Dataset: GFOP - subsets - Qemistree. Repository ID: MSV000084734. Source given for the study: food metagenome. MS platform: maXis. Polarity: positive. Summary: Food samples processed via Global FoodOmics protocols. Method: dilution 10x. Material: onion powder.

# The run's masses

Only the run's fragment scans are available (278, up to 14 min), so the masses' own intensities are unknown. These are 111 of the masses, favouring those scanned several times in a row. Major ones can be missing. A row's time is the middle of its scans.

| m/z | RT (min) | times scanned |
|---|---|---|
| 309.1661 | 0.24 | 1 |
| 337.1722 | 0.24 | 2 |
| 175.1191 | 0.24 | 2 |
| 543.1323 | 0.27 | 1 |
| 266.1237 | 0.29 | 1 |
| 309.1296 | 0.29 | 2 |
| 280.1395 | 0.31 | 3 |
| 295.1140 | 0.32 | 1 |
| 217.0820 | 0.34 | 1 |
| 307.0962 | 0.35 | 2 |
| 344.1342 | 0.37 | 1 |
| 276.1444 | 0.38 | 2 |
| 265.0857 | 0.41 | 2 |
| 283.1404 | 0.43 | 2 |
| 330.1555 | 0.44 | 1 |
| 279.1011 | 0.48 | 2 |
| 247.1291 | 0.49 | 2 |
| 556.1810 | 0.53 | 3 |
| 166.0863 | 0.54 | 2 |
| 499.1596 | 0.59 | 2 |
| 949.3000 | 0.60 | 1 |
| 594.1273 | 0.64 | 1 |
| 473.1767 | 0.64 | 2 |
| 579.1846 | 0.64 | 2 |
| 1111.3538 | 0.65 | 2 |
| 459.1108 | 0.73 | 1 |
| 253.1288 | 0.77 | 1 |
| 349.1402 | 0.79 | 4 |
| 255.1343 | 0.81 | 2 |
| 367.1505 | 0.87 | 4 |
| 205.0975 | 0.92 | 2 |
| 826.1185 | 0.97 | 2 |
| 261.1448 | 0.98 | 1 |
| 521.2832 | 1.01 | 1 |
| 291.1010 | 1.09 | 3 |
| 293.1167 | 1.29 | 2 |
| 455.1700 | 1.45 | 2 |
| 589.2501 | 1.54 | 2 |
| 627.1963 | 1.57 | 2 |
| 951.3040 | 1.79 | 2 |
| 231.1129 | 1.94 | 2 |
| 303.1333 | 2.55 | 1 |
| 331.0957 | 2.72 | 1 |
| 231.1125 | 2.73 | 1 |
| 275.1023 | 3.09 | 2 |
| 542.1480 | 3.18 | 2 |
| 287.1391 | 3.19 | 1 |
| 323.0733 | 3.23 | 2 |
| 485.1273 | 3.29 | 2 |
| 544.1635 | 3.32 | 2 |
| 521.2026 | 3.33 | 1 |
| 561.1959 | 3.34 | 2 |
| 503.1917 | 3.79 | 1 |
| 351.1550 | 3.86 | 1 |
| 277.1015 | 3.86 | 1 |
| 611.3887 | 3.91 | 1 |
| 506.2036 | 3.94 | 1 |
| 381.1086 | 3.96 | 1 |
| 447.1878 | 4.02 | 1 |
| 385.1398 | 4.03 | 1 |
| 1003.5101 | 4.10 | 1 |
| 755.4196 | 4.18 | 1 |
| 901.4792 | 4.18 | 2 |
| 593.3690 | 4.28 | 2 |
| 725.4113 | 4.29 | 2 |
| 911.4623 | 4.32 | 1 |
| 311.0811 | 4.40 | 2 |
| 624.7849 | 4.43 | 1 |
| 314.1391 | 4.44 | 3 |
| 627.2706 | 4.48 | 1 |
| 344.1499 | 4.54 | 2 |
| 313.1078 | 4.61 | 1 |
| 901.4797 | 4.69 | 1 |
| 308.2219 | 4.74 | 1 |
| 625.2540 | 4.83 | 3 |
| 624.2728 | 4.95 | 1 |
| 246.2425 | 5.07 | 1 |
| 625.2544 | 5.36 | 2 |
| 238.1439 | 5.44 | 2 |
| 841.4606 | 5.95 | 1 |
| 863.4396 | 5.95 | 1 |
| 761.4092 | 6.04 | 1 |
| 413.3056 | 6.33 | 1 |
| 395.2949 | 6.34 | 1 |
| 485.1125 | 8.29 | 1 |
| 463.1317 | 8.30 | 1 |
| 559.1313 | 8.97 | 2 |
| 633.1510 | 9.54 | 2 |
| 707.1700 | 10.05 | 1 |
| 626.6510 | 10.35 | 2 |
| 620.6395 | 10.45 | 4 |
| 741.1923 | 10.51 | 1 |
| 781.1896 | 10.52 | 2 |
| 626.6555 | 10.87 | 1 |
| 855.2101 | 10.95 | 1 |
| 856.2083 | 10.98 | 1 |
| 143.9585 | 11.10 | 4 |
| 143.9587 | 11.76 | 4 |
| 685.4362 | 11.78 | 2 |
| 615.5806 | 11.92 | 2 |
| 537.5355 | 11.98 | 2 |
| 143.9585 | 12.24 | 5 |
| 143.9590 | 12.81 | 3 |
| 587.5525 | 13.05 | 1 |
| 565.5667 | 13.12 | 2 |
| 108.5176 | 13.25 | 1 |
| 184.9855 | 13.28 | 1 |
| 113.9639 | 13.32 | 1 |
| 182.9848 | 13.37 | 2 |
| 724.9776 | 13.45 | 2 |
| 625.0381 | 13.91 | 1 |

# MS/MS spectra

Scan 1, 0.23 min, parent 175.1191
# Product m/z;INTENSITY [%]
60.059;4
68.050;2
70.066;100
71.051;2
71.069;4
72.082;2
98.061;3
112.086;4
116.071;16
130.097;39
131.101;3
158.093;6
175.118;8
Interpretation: Neutral formula C6H14N4O2 ([M+H]+); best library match Arginine, SMILES N=C(N)NCCCC(N)C(=O)O.
Peak assignments: 175.118: C6H15N4O2+ precursor | 158.093: C6H12N3O2+ | 130.097: C5H12N3O+ | 116.071: C5H10NO2+ | 112.086: C5H10N3+

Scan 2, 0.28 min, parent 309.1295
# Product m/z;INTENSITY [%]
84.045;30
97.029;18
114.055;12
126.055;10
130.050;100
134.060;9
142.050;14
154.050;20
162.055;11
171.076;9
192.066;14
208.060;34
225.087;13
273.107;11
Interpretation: [M+H]+ of C11H20N2O8; best candidate, uncertain: NC(=O)CCC(NCC(=O)C(O)C(O)C(O)CO)C(=O)O.
Peak assignments: 225.087: C10H13N2O4+ | 208.060: C10H10NO4+ | 192.066: C10H10NO3+ | 171.076: C7H11N2O3+ | 162.055: C9H8NO2+ | 154.050: C7H8NO3+ | 142.050: C6H8NO3+ | 134.060: C8H8NO+ | 130.050: C5H8NO3+ | 126.055: C6H8NO2+ | 114.055: C5H8NO2+ | 97.029: C5H5O2+ | 84.045: C4H6NO+
Ranked candidates for C11H20N2O8 [M+H]+: NC(=O)CCC(NCC(=O)C(O)C(O)C(O)CO)C(=O)O, p=0.54 | none of these, p=0.46

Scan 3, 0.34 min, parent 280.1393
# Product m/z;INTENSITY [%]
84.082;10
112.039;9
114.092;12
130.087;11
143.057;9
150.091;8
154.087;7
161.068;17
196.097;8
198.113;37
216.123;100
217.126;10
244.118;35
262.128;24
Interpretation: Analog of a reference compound (CC(C)(C)C(N)C(=O)OCC(=O)C(O)C(O)C(O)CO); mass difference -14.0157, -CH2. (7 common, 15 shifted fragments) That gives C11H21NO7 ([M+H]+). The scaffold is a hypothesis.
Peak assignments: 262.128: C11H20NO6+ | 244.118: C11H18NO5+ | 216.123: C10H18NO4+ | 198.113: C10H16NO3+ | 196.097: C10H14NO3+ | 154.087: C8H12NO2+ | 150.091: C9H12NO+ | 130.087: C6H12NO2+ | 114.092: C6H12NO+ | 84.082: C5H10N+

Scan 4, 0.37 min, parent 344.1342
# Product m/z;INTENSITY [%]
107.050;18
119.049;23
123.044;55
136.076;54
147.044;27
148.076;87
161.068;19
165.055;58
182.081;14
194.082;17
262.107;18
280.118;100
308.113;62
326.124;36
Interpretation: Likely N-Fructosyl tyrosine, O=C(O)C(Cc1ccc(O)cc1)NCC1(O)OC(CO)C(O)C1O or a close isomer (C15H21NO8, [M+H]+).
Peak assignments: 326.124: C15H20NO7+ | 308.113: C15H18NO6+ | 280.118: C14H18NO5+ | 262.107: C14H16NO4+ | 194.082: C10H12NO3+ | 182.081: C9H12NO3+ | 165.055: C9H9O3+ | 148.076: C9H10NO+ | 147.044: C9H7O2+ | 136.076: C8H10NO+ | 123.044: C7H7O2+ | 119.049: C8H7O+ | 107.050: C7H7O+
Ranked candidates for C15H21NO8 [M+H]+: N-(1-deoxy-fructopyranos-1-yl)-tyrosine betaine, O=C(O)C(Cc1ccc(O)cc1)NCC1(O)OCC(O)C(O)C1O, p=0.16 | N-Fructosyl tyrosine, O=C(O)C(Cc1ccc(O)cc1)NCC1(O)OC(CO)C(O)C1O, p=0.16 | O=C(O)C(Cc1ccc(O)cc1)NCC(=O)C(O)C(O)C(O)CO, p=0.04 | none of these, p=0.64

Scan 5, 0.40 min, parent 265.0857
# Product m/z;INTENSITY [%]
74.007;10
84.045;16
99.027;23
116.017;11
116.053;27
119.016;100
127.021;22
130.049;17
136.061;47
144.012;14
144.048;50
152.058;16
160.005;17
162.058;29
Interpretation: [M+H]+ of C9H16N2O5S; a weak lead is CC(CSCC(N)C(=O)NCC(=O)O)C(=O)O or something close to it. Class: Carboxylic acids and derivatives.
Peak assignments: 162.058: C6H12NO2S+ | 160.005: C5H6NO3S+ | 152.058: C7H8N2O2+• | 144.048: C6H10NOS+ | 144.012: C5H6NO2S+ | 136.061: C4H10NO4+ | 127.021: C6H7OS+ | 119.016: C4H7O2S+ | 116.053: C5H10NS+ | 116.017: C4H6NOS+ | 99.027: C5H7S+ | 84.045: C4H6NO+

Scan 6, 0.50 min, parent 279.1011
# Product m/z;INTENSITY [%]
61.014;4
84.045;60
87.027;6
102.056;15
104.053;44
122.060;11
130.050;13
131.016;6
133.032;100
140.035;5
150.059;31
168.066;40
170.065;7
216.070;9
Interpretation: [M+H]+ of C10H18N2O5S, probably gamma-Glutamylmethionine, CSCCC(NC(=O)CCC(N)C(=O)O)C(=O)O.
Peak assignments: 216.070: C9H14NO3S+ | 168.066: C8H10NO3+ | 150.059: C5H12NO2S+ | 140.035: C6H6NO3+ | 133.032: C5H9O2S+ | 131.016: C5H7O2S+ | 130.050: C5H8NO3+ | 122.060: C7H8NO+ | 104.053: C4H10NS+ | 102.056: C4H8NO2+ | 87.027: C4H7S+ | 84.045: C4H6NO+
Ranked candidates for C10H18N2O5S [M+H]+: gamma-Glutamylmethionine, CSCCC(NC(=O)CCC(N)C(=O)O)C(=O)O, p=0.77 | none of these, p=0.23

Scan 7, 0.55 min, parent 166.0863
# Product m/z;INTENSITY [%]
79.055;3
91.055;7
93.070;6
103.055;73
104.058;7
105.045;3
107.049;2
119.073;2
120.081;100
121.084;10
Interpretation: Neutral formula C9H11NO2 ([M+H]+); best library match Phenylalanine, SMILES NC(Cc1ccccc1)C(=O)O.
Peak assignments: 120.081: C8H10N+ phenylalanine immonium | 103.055: C8H7+ | 93.070: C7H9+ | 91.055: C7H7+ benzyl/tropylium | 79.055: C6H7+

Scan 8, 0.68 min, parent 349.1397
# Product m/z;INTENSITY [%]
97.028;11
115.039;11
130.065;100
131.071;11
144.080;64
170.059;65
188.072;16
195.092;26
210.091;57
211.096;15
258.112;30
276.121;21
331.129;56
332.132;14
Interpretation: C17H21N2O6+; most likely C17H20N2O6 as [M+H]+. No structure assigned.
Peak assignments: 331.129: C17H19N2O5+ | 258.112: C15H16NO3+ | 210.091: C14H12NO+ | 195.092: C13H11N2+ | 144.080: C10H10N+ | 130.065: C9H8N+ | 115.039: C5H7O3+ | 97.028: C5H5O2+
Ranked candidates for C17H20N2O6 [M+H]+: O=CC(O)C(O)CC(O)C1NC(C(=O)O)Cc2c1[nH]c1ccccc21 (in silico), p=0.12 | none of these, p=0.88

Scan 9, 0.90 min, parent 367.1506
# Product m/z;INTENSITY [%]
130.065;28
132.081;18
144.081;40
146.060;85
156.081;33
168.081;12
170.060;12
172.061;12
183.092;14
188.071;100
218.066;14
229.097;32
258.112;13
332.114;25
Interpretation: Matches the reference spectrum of 1-beta-D-Glucopyranosyl-L-tryptophan. Formula C17H22N2O7, ion [M+H]+, structure NC(Cc1cn(C2OC(CO)C(O)C(O)C2O)c2ccccc12)C(=O)O.
Peak assignments: 332.114: C17H18NO6+ | 258.112: C15H16NO3+ | 229.097: C13H13N2O2+ | 218.066: C8H12NO6+ | 188.071: C11H10NO2+ | 183.092: C12H11N2+ | 172.061: C7H10NO4+ | 170.060: C11H8NO+ | 168.081: C12H10N+ | 156.081: C11H10N+ | 146.060: C9H8NO+ | 144.081: C10H10N+ | 132.081: C9H10N+ | 130.065: C9H8N+ indolylmethyl (quinolinium)

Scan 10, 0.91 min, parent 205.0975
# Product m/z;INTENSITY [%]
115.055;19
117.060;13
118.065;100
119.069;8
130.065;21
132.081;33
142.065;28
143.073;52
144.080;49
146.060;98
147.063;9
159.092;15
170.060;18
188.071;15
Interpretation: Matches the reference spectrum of Tryptophan. Formula C11H12N2O2, ion [M+H]+, structure NC(Cc1c[nH]c2ccccc12)C(=O)O. No standard was run, so an isomer is possible.
Peak assignments: 188.071: C11H10NO2+ | 170.060: C11H8NO+ | 159.092: C10H11N2+ tryptophan immonium | 146.060: C9H8NO+ | 144.080: C10H10N+ | 143.073: C10H9N+• | 142.065: C10H8N+ | 132.081: C9H10N+ | 130.065: C9H8N+ indolylmethyl (quinolinium) | 118.065: C8H8N+ | 115.055: C9H7+

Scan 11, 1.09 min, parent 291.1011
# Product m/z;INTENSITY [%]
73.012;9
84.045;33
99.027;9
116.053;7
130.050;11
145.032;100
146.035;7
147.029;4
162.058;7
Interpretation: [M+H]+ of C11H18N2O5S; best candidate, uncertain: CC=CSCC(NC(=O)CCC(N)C(=O)O)C(=O)O. Class: Carboxylic acids and derivatives.
Peak assignments: 162.058: C6H12NO2S+ | 147.029: C5H7O5+ | 145.032: C6H9O2S+ | 130.050: C5H8NO3+ | 116.053: C5H10NS+ | 99.027: C5H7S+ | 84.045: C4H6NO+ | 73.012: C3H5S+
Ranked candidates for C11H18N2O5S [M+H]+: CC=CSCC(NC(=O)CCC(N)C(=O)O)C(=O)O, p=0.64 | none of these, p=0.36

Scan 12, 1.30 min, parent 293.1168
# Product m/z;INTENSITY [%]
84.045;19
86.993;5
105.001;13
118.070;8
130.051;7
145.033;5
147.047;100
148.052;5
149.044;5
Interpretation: [M+H]+ of C11H20N2O5S, probably CCCSCC(NC(=O)CCC(N)C(=O)O)C(=O)O. Class: Carboxylic acids and derivatives.
Peak assignments: 149.044: C5H9O5+ | 147.047: C6H11O2S+ | 118.070: C5H12NS+ | 105.001: C3H5O2S+ | 84.045: C4H6NO+
Ranked candidates for C11H20N2O5S [M+H]+: CCCSCC(NC(=O)CCC(N)C(=O)O)C(=O)O, p=0.74 | none of these, p=0.26

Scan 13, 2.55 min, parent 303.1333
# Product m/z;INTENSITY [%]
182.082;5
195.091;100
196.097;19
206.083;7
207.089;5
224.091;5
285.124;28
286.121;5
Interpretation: [M+H]+ of C16H18N2O4; best candidate, uncertain: Aspergillspin B, OCC(O)C(O)CC(O)c1nccc2c1[nH]c1ccccc12. Class: Harmala alkaloids.
Peak assignments: 285.124: C16H17N2O3+ | 224.091: C11H14NO4+ | 195.091: C13H11N2+ | 182.082: C9H12NO3+
Ranked candidates for C16H18N2O4 [M+H]+: Aspergillspin B, OCC(O)C(O)CC(O)c1nccc2c1[nH]c1ccccc12, p=0.63 | none of these, p=0.37

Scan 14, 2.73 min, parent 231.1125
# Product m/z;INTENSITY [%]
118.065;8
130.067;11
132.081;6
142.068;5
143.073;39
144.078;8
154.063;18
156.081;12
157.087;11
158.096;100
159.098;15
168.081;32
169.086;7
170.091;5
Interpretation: Neutral formula C13H14N2O2 ([M+H]+); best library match Tetrahydroharman-3-carboxylic acid, SMILES C1(C(=O)O)Cc2c([nH]c3ccccc23)C(C)N1.
Peak assignments: 168.081: C12H10N+ | 158.096: C11H12N+ | 156.081: C11H10N+ | 143.073: C10H9N+• | 118.065: C8H8N+

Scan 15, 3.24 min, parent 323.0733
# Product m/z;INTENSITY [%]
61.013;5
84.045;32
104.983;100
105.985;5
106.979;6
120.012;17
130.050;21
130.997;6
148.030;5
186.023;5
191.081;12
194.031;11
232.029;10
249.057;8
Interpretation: [M+H]+ of C11H18N2O5S2, probably gamma-glutamyl-S-allylmercaptocysteine, C=CCSSCC(NC(=O)CCC(N)C(=O)O)C(=O)O.
Peak assignments: 194.031: C6H12NO2S2+ | 186.023: C7H8NO3S+ | 130.997: C4H3O5+ | 130.050: C5H8NO3+ | 120.012: C3H6NO2S+ | 104.983: C3H5S2+ | 84.045: C4H6NO+
Ranked candidates for C11H18N2O5S2 [M+H]+: gamma-glutamyl-S-allylmercaptocysteine, C=CCSSCC(NC(=O)CCC(N)C(=O)O)C(=O)O, p=0.76 | none of these, p=0.24

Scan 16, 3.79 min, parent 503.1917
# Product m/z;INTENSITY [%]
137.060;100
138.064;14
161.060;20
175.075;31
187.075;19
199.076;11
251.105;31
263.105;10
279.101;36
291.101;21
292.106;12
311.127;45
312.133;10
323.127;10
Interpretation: C26H32O11, seen as [M+H-H2O]+. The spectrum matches Dehydrodiconiferyl alcohol 4-O-beta-D-glucopyranoside, COc1cc(C2Oc3c(OC)cc(C=CCO)cc3C2CO)ccc1OC1OC(CO)C(O)C(O)C1O (MSI level 2). A positional isomer or stereoisomer could give the same spectrum.
Peak assignments: 311.127: C19H19O4+ | 279.101: C18H15O3+ | 199.076: C13H11O2+ | 187.075: C12H11O2+ | 175.075: C11H11O2+ | 161.060: C10H9O2+ | 137.060: C8H9O2+

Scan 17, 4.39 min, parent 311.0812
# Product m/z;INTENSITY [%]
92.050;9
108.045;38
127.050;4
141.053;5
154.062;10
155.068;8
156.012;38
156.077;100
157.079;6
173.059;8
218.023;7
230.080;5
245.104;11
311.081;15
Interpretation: [M+H]+ of C12H14N4O4S, probably Sulfadimethoxine, COc1cc(NS(=O)(=O)c2ccc(N)cc2)nc(OC)n1.
Peak assignments: 311.081: C12H15N4O4S+ precursor | 245.104: C12H13N4O2+ | 218.023: C6H8N3O4S+ | 156.077: C6H10N3O2+ | 156.012: C6H6NO2S+ | 154.062: C6H8N3O2+ | 108.045: C6H6NO+ | 92.050: C6H6N+
Ranked candidates for C12H14N4O4S [M+H]+: Sulfadimethoxine, COc1cc(NS(=O)(=O)c2ccc(N)cc2)nc(OC)n1, p=0.79 | sulphamoprine, COc1cc(OC)nc(NS(=O)(=O)c2ccc(N)cc2)n1, p=0.09 | Sulfadoxine, COc1ncnc(NS(=O)(=O)c2ccc(N)cc2)c1OC, p=0.05 | none of these, p=0.07

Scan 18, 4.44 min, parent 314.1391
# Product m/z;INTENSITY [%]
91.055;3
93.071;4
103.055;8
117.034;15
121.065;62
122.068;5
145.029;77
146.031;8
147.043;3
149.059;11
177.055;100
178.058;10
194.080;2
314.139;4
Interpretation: feruloyltyramine, C18H19NO4, [M+H]+, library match (level 2). SMILES COc1cc(C=CC(=O)NCCc2ccc(O)cc2)ccc1O Stereochemistry is not determined.
Peak assignments: 314.139: C18H20NO4+ precursor | 194.080: C10H12NO3+ | 177.055: C10H9O3+ feruloyl acylium | 149.059: C9H9O2+ | 145.029: C9H5O2+ | 121.065: C8H9O+ | 117.034: C8H5O+ | 103.055: C8H7+ | 93.071: C7H9+ | 91.055: C7H7+ benzyl/tropylium

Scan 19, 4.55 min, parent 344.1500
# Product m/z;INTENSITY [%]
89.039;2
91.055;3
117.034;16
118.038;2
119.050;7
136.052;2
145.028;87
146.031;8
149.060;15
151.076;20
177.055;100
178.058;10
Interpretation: [M+H]+, C19H21NO5, COc1cc(C=CC(O)=NCCc2ccc(O)c(OC)c2)ccc1O, n-feruloyl-3-methoxytyramine [level 2] Stereochemistry is not determined.
Peak assignments: 177.055: C10H9O3+ | 151.076: C9H11O2+ | 149.060: C9H9O2+ | 145.028: C9H5O2+ | 119.050: C8H7O+ | 117.034: C8H5O+

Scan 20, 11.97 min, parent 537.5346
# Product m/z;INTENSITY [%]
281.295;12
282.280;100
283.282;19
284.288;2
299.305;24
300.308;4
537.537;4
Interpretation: [M+H]+ of C34H68N2O2; a weak lead is N-[2-(hexadecanoylamino)ethyl]hexadecanamide, CCCCCCCCCCCCCCCC(=O)NCCNC(=O)CCCCCCCCCCCCCCC or something close to it.
Peak assignments: 537.537: C34H69N2O2+ precursor | 299.305: C18H39N2O+ | 282.280: C18H36NO+ | 281.295: C18H37N2+

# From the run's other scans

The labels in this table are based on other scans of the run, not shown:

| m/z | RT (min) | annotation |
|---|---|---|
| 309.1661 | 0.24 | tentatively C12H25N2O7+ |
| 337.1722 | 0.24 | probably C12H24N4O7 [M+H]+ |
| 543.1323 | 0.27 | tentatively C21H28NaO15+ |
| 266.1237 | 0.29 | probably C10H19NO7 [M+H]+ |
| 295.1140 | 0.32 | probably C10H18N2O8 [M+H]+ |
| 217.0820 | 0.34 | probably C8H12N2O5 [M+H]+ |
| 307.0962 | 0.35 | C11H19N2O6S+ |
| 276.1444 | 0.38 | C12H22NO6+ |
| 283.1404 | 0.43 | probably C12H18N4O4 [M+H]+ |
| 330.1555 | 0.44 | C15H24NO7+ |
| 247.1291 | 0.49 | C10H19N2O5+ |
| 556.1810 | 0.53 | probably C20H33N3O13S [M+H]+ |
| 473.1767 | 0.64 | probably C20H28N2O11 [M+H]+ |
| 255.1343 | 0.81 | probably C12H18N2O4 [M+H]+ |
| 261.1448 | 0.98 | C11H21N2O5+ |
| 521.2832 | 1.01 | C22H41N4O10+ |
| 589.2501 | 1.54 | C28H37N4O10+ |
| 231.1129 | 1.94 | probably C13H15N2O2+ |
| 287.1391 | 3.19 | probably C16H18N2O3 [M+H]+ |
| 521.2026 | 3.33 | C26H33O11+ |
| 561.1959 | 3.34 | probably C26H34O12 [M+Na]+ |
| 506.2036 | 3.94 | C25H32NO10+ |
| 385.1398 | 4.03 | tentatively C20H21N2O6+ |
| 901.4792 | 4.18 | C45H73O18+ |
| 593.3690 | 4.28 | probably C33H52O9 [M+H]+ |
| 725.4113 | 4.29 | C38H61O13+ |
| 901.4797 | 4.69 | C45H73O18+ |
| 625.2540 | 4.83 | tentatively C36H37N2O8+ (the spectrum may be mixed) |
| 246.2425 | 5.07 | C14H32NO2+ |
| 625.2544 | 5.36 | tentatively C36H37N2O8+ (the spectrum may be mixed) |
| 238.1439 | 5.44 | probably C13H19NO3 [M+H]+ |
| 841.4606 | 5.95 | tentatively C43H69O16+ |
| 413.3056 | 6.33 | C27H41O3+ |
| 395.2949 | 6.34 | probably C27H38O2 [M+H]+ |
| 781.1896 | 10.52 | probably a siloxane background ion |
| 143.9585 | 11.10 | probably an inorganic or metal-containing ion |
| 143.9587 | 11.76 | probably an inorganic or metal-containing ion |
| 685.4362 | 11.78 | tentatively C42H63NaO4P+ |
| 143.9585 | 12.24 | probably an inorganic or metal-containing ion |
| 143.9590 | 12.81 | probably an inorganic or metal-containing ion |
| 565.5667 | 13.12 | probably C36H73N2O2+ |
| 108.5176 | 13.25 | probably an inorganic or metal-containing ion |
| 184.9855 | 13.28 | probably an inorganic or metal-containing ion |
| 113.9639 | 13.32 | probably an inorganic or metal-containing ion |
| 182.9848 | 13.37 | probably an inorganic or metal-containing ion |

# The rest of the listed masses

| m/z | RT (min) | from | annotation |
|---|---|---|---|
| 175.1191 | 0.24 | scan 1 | putatively Arginine, C6H14N4O2 [M+H]+ |
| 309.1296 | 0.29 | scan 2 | tentatively NC(=O)CCC(NCC(=O)C(O)C(O)C(O)CO)C(=O)O, C11H20N2O8 [M+H]+ |
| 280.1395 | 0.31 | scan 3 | probably C11H21NO7 [M+H]+ |
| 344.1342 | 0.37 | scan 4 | likely N-Fructosyl tyrosine or an isomer, C15H21NO8 [M+H]+ |
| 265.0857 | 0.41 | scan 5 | tentatively CC(CSCC(N)C(=O)NCC(=O)O)C(=O)O or an isomer, C9H16N2O5S [M+H]+ |
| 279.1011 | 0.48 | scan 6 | likely gamma-Glutamylmethionine, C10H18N2O5S [M+H]+ |
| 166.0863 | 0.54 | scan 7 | putatively Phenylalanine, C9H11NO2 [M+H]+ |
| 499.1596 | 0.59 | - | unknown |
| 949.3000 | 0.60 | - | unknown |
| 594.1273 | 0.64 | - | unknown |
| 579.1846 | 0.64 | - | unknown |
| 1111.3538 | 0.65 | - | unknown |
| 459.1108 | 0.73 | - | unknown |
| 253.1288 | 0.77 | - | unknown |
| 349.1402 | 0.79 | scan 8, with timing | probably [M+H-H2O]+ of the molecule that gives 367.1505 (putatively 1-beta-D-Glucopyranosyl-L-tryptophan) |
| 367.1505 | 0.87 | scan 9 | putatively 1-beta-D-Glucopyranosyl-L-tryptophan, C17H22N2O7 [M+H]+ |
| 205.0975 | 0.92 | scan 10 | putatively Tryptophan, C11H12N2O2 [M+H]+ |
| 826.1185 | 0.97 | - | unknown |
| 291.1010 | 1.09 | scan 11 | tentatively CC=CSCC(NC(=O)CCC(N)C(=O)O)C(=O)O, C11H18N2O5S [M+H]+ |
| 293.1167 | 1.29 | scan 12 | likely CCCSCC(NC(=O)CCC(N)C(=O)O)C(=O)O, C11H20N2O5S [M+H]+ |
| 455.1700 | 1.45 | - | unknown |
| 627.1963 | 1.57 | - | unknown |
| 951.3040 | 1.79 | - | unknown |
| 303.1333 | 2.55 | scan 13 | tentatively Aspergillspin B, C16H18N2O4 [M+H]+ |
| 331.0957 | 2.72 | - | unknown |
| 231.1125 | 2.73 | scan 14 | putatively Tetrahydroharman-3-carboxylic acid, C13H14N2O2 [M+H]+ |
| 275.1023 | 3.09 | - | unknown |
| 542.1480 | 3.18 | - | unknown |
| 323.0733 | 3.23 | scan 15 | likely gamma-glutamyl-S-allylmercaptocysteine, C11H18N2O5S2 [M+H]+ |
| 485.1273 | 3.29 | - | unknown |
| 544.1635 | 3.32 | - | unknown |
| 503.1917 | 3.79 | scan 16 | putatively Dehydrodiconiferyl alcohol 4-O-beta-D-glucopyranoside or an isomer, C26H32O11 [M+H-H2O]+ |
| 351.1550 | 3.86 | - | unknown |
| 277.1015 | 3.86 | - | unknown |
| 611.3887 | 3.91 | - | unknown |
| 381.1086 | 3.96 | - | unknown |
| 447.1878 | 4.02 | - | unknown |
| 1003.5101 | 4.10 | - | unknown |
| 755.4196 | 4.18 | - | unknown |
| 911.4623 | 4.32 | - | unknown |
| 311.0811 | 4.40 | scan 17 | likely Sulfadimethoxine, C12H14N4O4S [M+H]+, often an added standard |
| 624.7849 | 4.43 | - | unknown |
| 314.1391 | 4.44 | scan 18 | putatively feruloyltyramine, C18H19NO4 [M+H]+ |
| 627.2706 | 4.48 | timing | probably [2M+H]+ of the molecule that gives 314.1391 (putatively feruloyltyramine) |
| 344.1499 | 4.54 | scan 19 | putatively n-feruloyl-3-methoxytyramine, C19H21NO5 [M+H]+ |
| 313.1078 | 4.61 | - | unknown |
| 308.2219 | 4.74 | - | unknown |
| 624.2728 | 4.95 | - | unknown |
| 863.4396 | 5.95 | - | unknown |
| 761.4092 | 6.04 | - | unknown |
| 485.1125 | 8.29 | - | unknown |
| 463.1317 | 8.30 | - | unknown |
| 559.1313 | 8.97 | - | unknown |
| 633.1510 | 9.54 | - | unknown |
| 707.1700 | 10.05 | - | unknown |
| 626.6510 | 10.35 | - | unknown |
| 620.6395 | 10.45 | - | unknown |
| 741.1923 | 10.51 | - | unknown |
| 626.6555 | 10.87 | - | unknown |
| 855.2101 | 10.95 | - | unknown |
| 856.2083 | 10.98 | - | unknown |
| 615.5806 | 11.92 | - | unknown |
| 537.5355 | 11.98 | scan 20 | tentatively N-[2-(hexadecanoylamino)ethyl]hexadecanamide or an isomer, C34H68N2O2 [M+H]+, usually a lab contaminant |
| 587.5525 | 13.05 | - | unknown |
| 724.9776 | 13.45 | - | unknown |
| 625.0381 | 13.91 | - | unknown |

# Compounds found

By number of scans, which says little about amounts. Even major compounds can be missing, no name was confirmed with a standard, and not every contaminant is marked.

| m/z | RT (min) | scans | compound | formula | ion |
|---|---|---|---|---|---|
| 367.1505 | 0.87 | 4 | putatively 1-beta-D-Glucopyranosyl-L-tryptophan | C17H22N2O7 | [M+H]+ |
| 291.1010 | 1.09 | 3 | tentatively CC=CSCC(NC(=O)CCC(N)C(=O)O)C(=O)O | C11H18N2O5S | [M+H]+ |
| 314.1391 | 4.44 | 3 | putatively feruloyltyramine | C18H19NO4 | [M+H]+ |
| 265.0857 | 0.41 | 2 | tentatively CC(CSCC(N)C(=O)NCC(=O)O)C(=O)O or an isomer | C9H16N2O5S | [M+H]+ |
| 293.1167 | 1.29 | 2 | likely CCCSCC(NC(=O)CCC(N)C(=O)O)C(=O)O | C11H20N2O5S | [M+H]+ |
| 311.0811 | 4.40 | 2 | likely Sulfadimethoxine, often an added standard | C12H14N4O4S | [M+H]+ |
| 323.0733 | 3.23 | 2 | likely gamma-glutamyl-S-allylmercaptocysteine | C11H18N2O5S2 | [M+H]+ |
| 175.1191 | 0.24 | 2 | putatively Arginine | C6H14N4O2 | [M+H]+ |
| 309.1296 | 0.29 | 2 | tentatively NC(=O)CCC(NCC(=O)C(O)C(O)C(O)CO)C(=O)O | C11H20N2O8 | [M+H]+ |
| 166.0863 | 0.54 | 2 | putatively Phenylalanine | C9H11NO2 | [M+H]+ |
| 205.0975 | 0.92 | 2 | putatively Tryptophan | C11H12N2O2 | [M+H]+ |
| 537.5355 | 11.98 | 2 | tentatively N-[2-(hexadecanoylamino)ethyl]hexadecanamide or an isomer, usually a lab contaminant | C34H68N2O2 | [M+H]+ |
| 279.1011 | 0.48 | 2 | likely gamma-Glutamylmethionine | C10H18N2O5S | [M+H]+ |
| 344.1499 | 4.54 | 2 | putatively n-feruloyl-3-methoxytyramine | C19H21NO5 | [M+H]+ |
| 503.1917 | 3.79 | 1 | putatively Dehydrodiconiferyl alcohol 4-O-beta-D-glucopyranoside or an isomer | C26H32O11 | [M+H-H2O]+ |
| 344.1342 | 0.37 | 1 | likely N-Fructosyl tyrosine or an isomer | C15H21NO8 | [M+H]+ |
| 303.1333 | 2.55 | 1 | tentatively Aspergillspin B | C16H18N2O4 | [M+H]+ |
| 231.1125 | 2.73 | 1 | putatively Tetrahydroharman-3-carboxylic acid | C13H14N2O2 | [M+H]+ |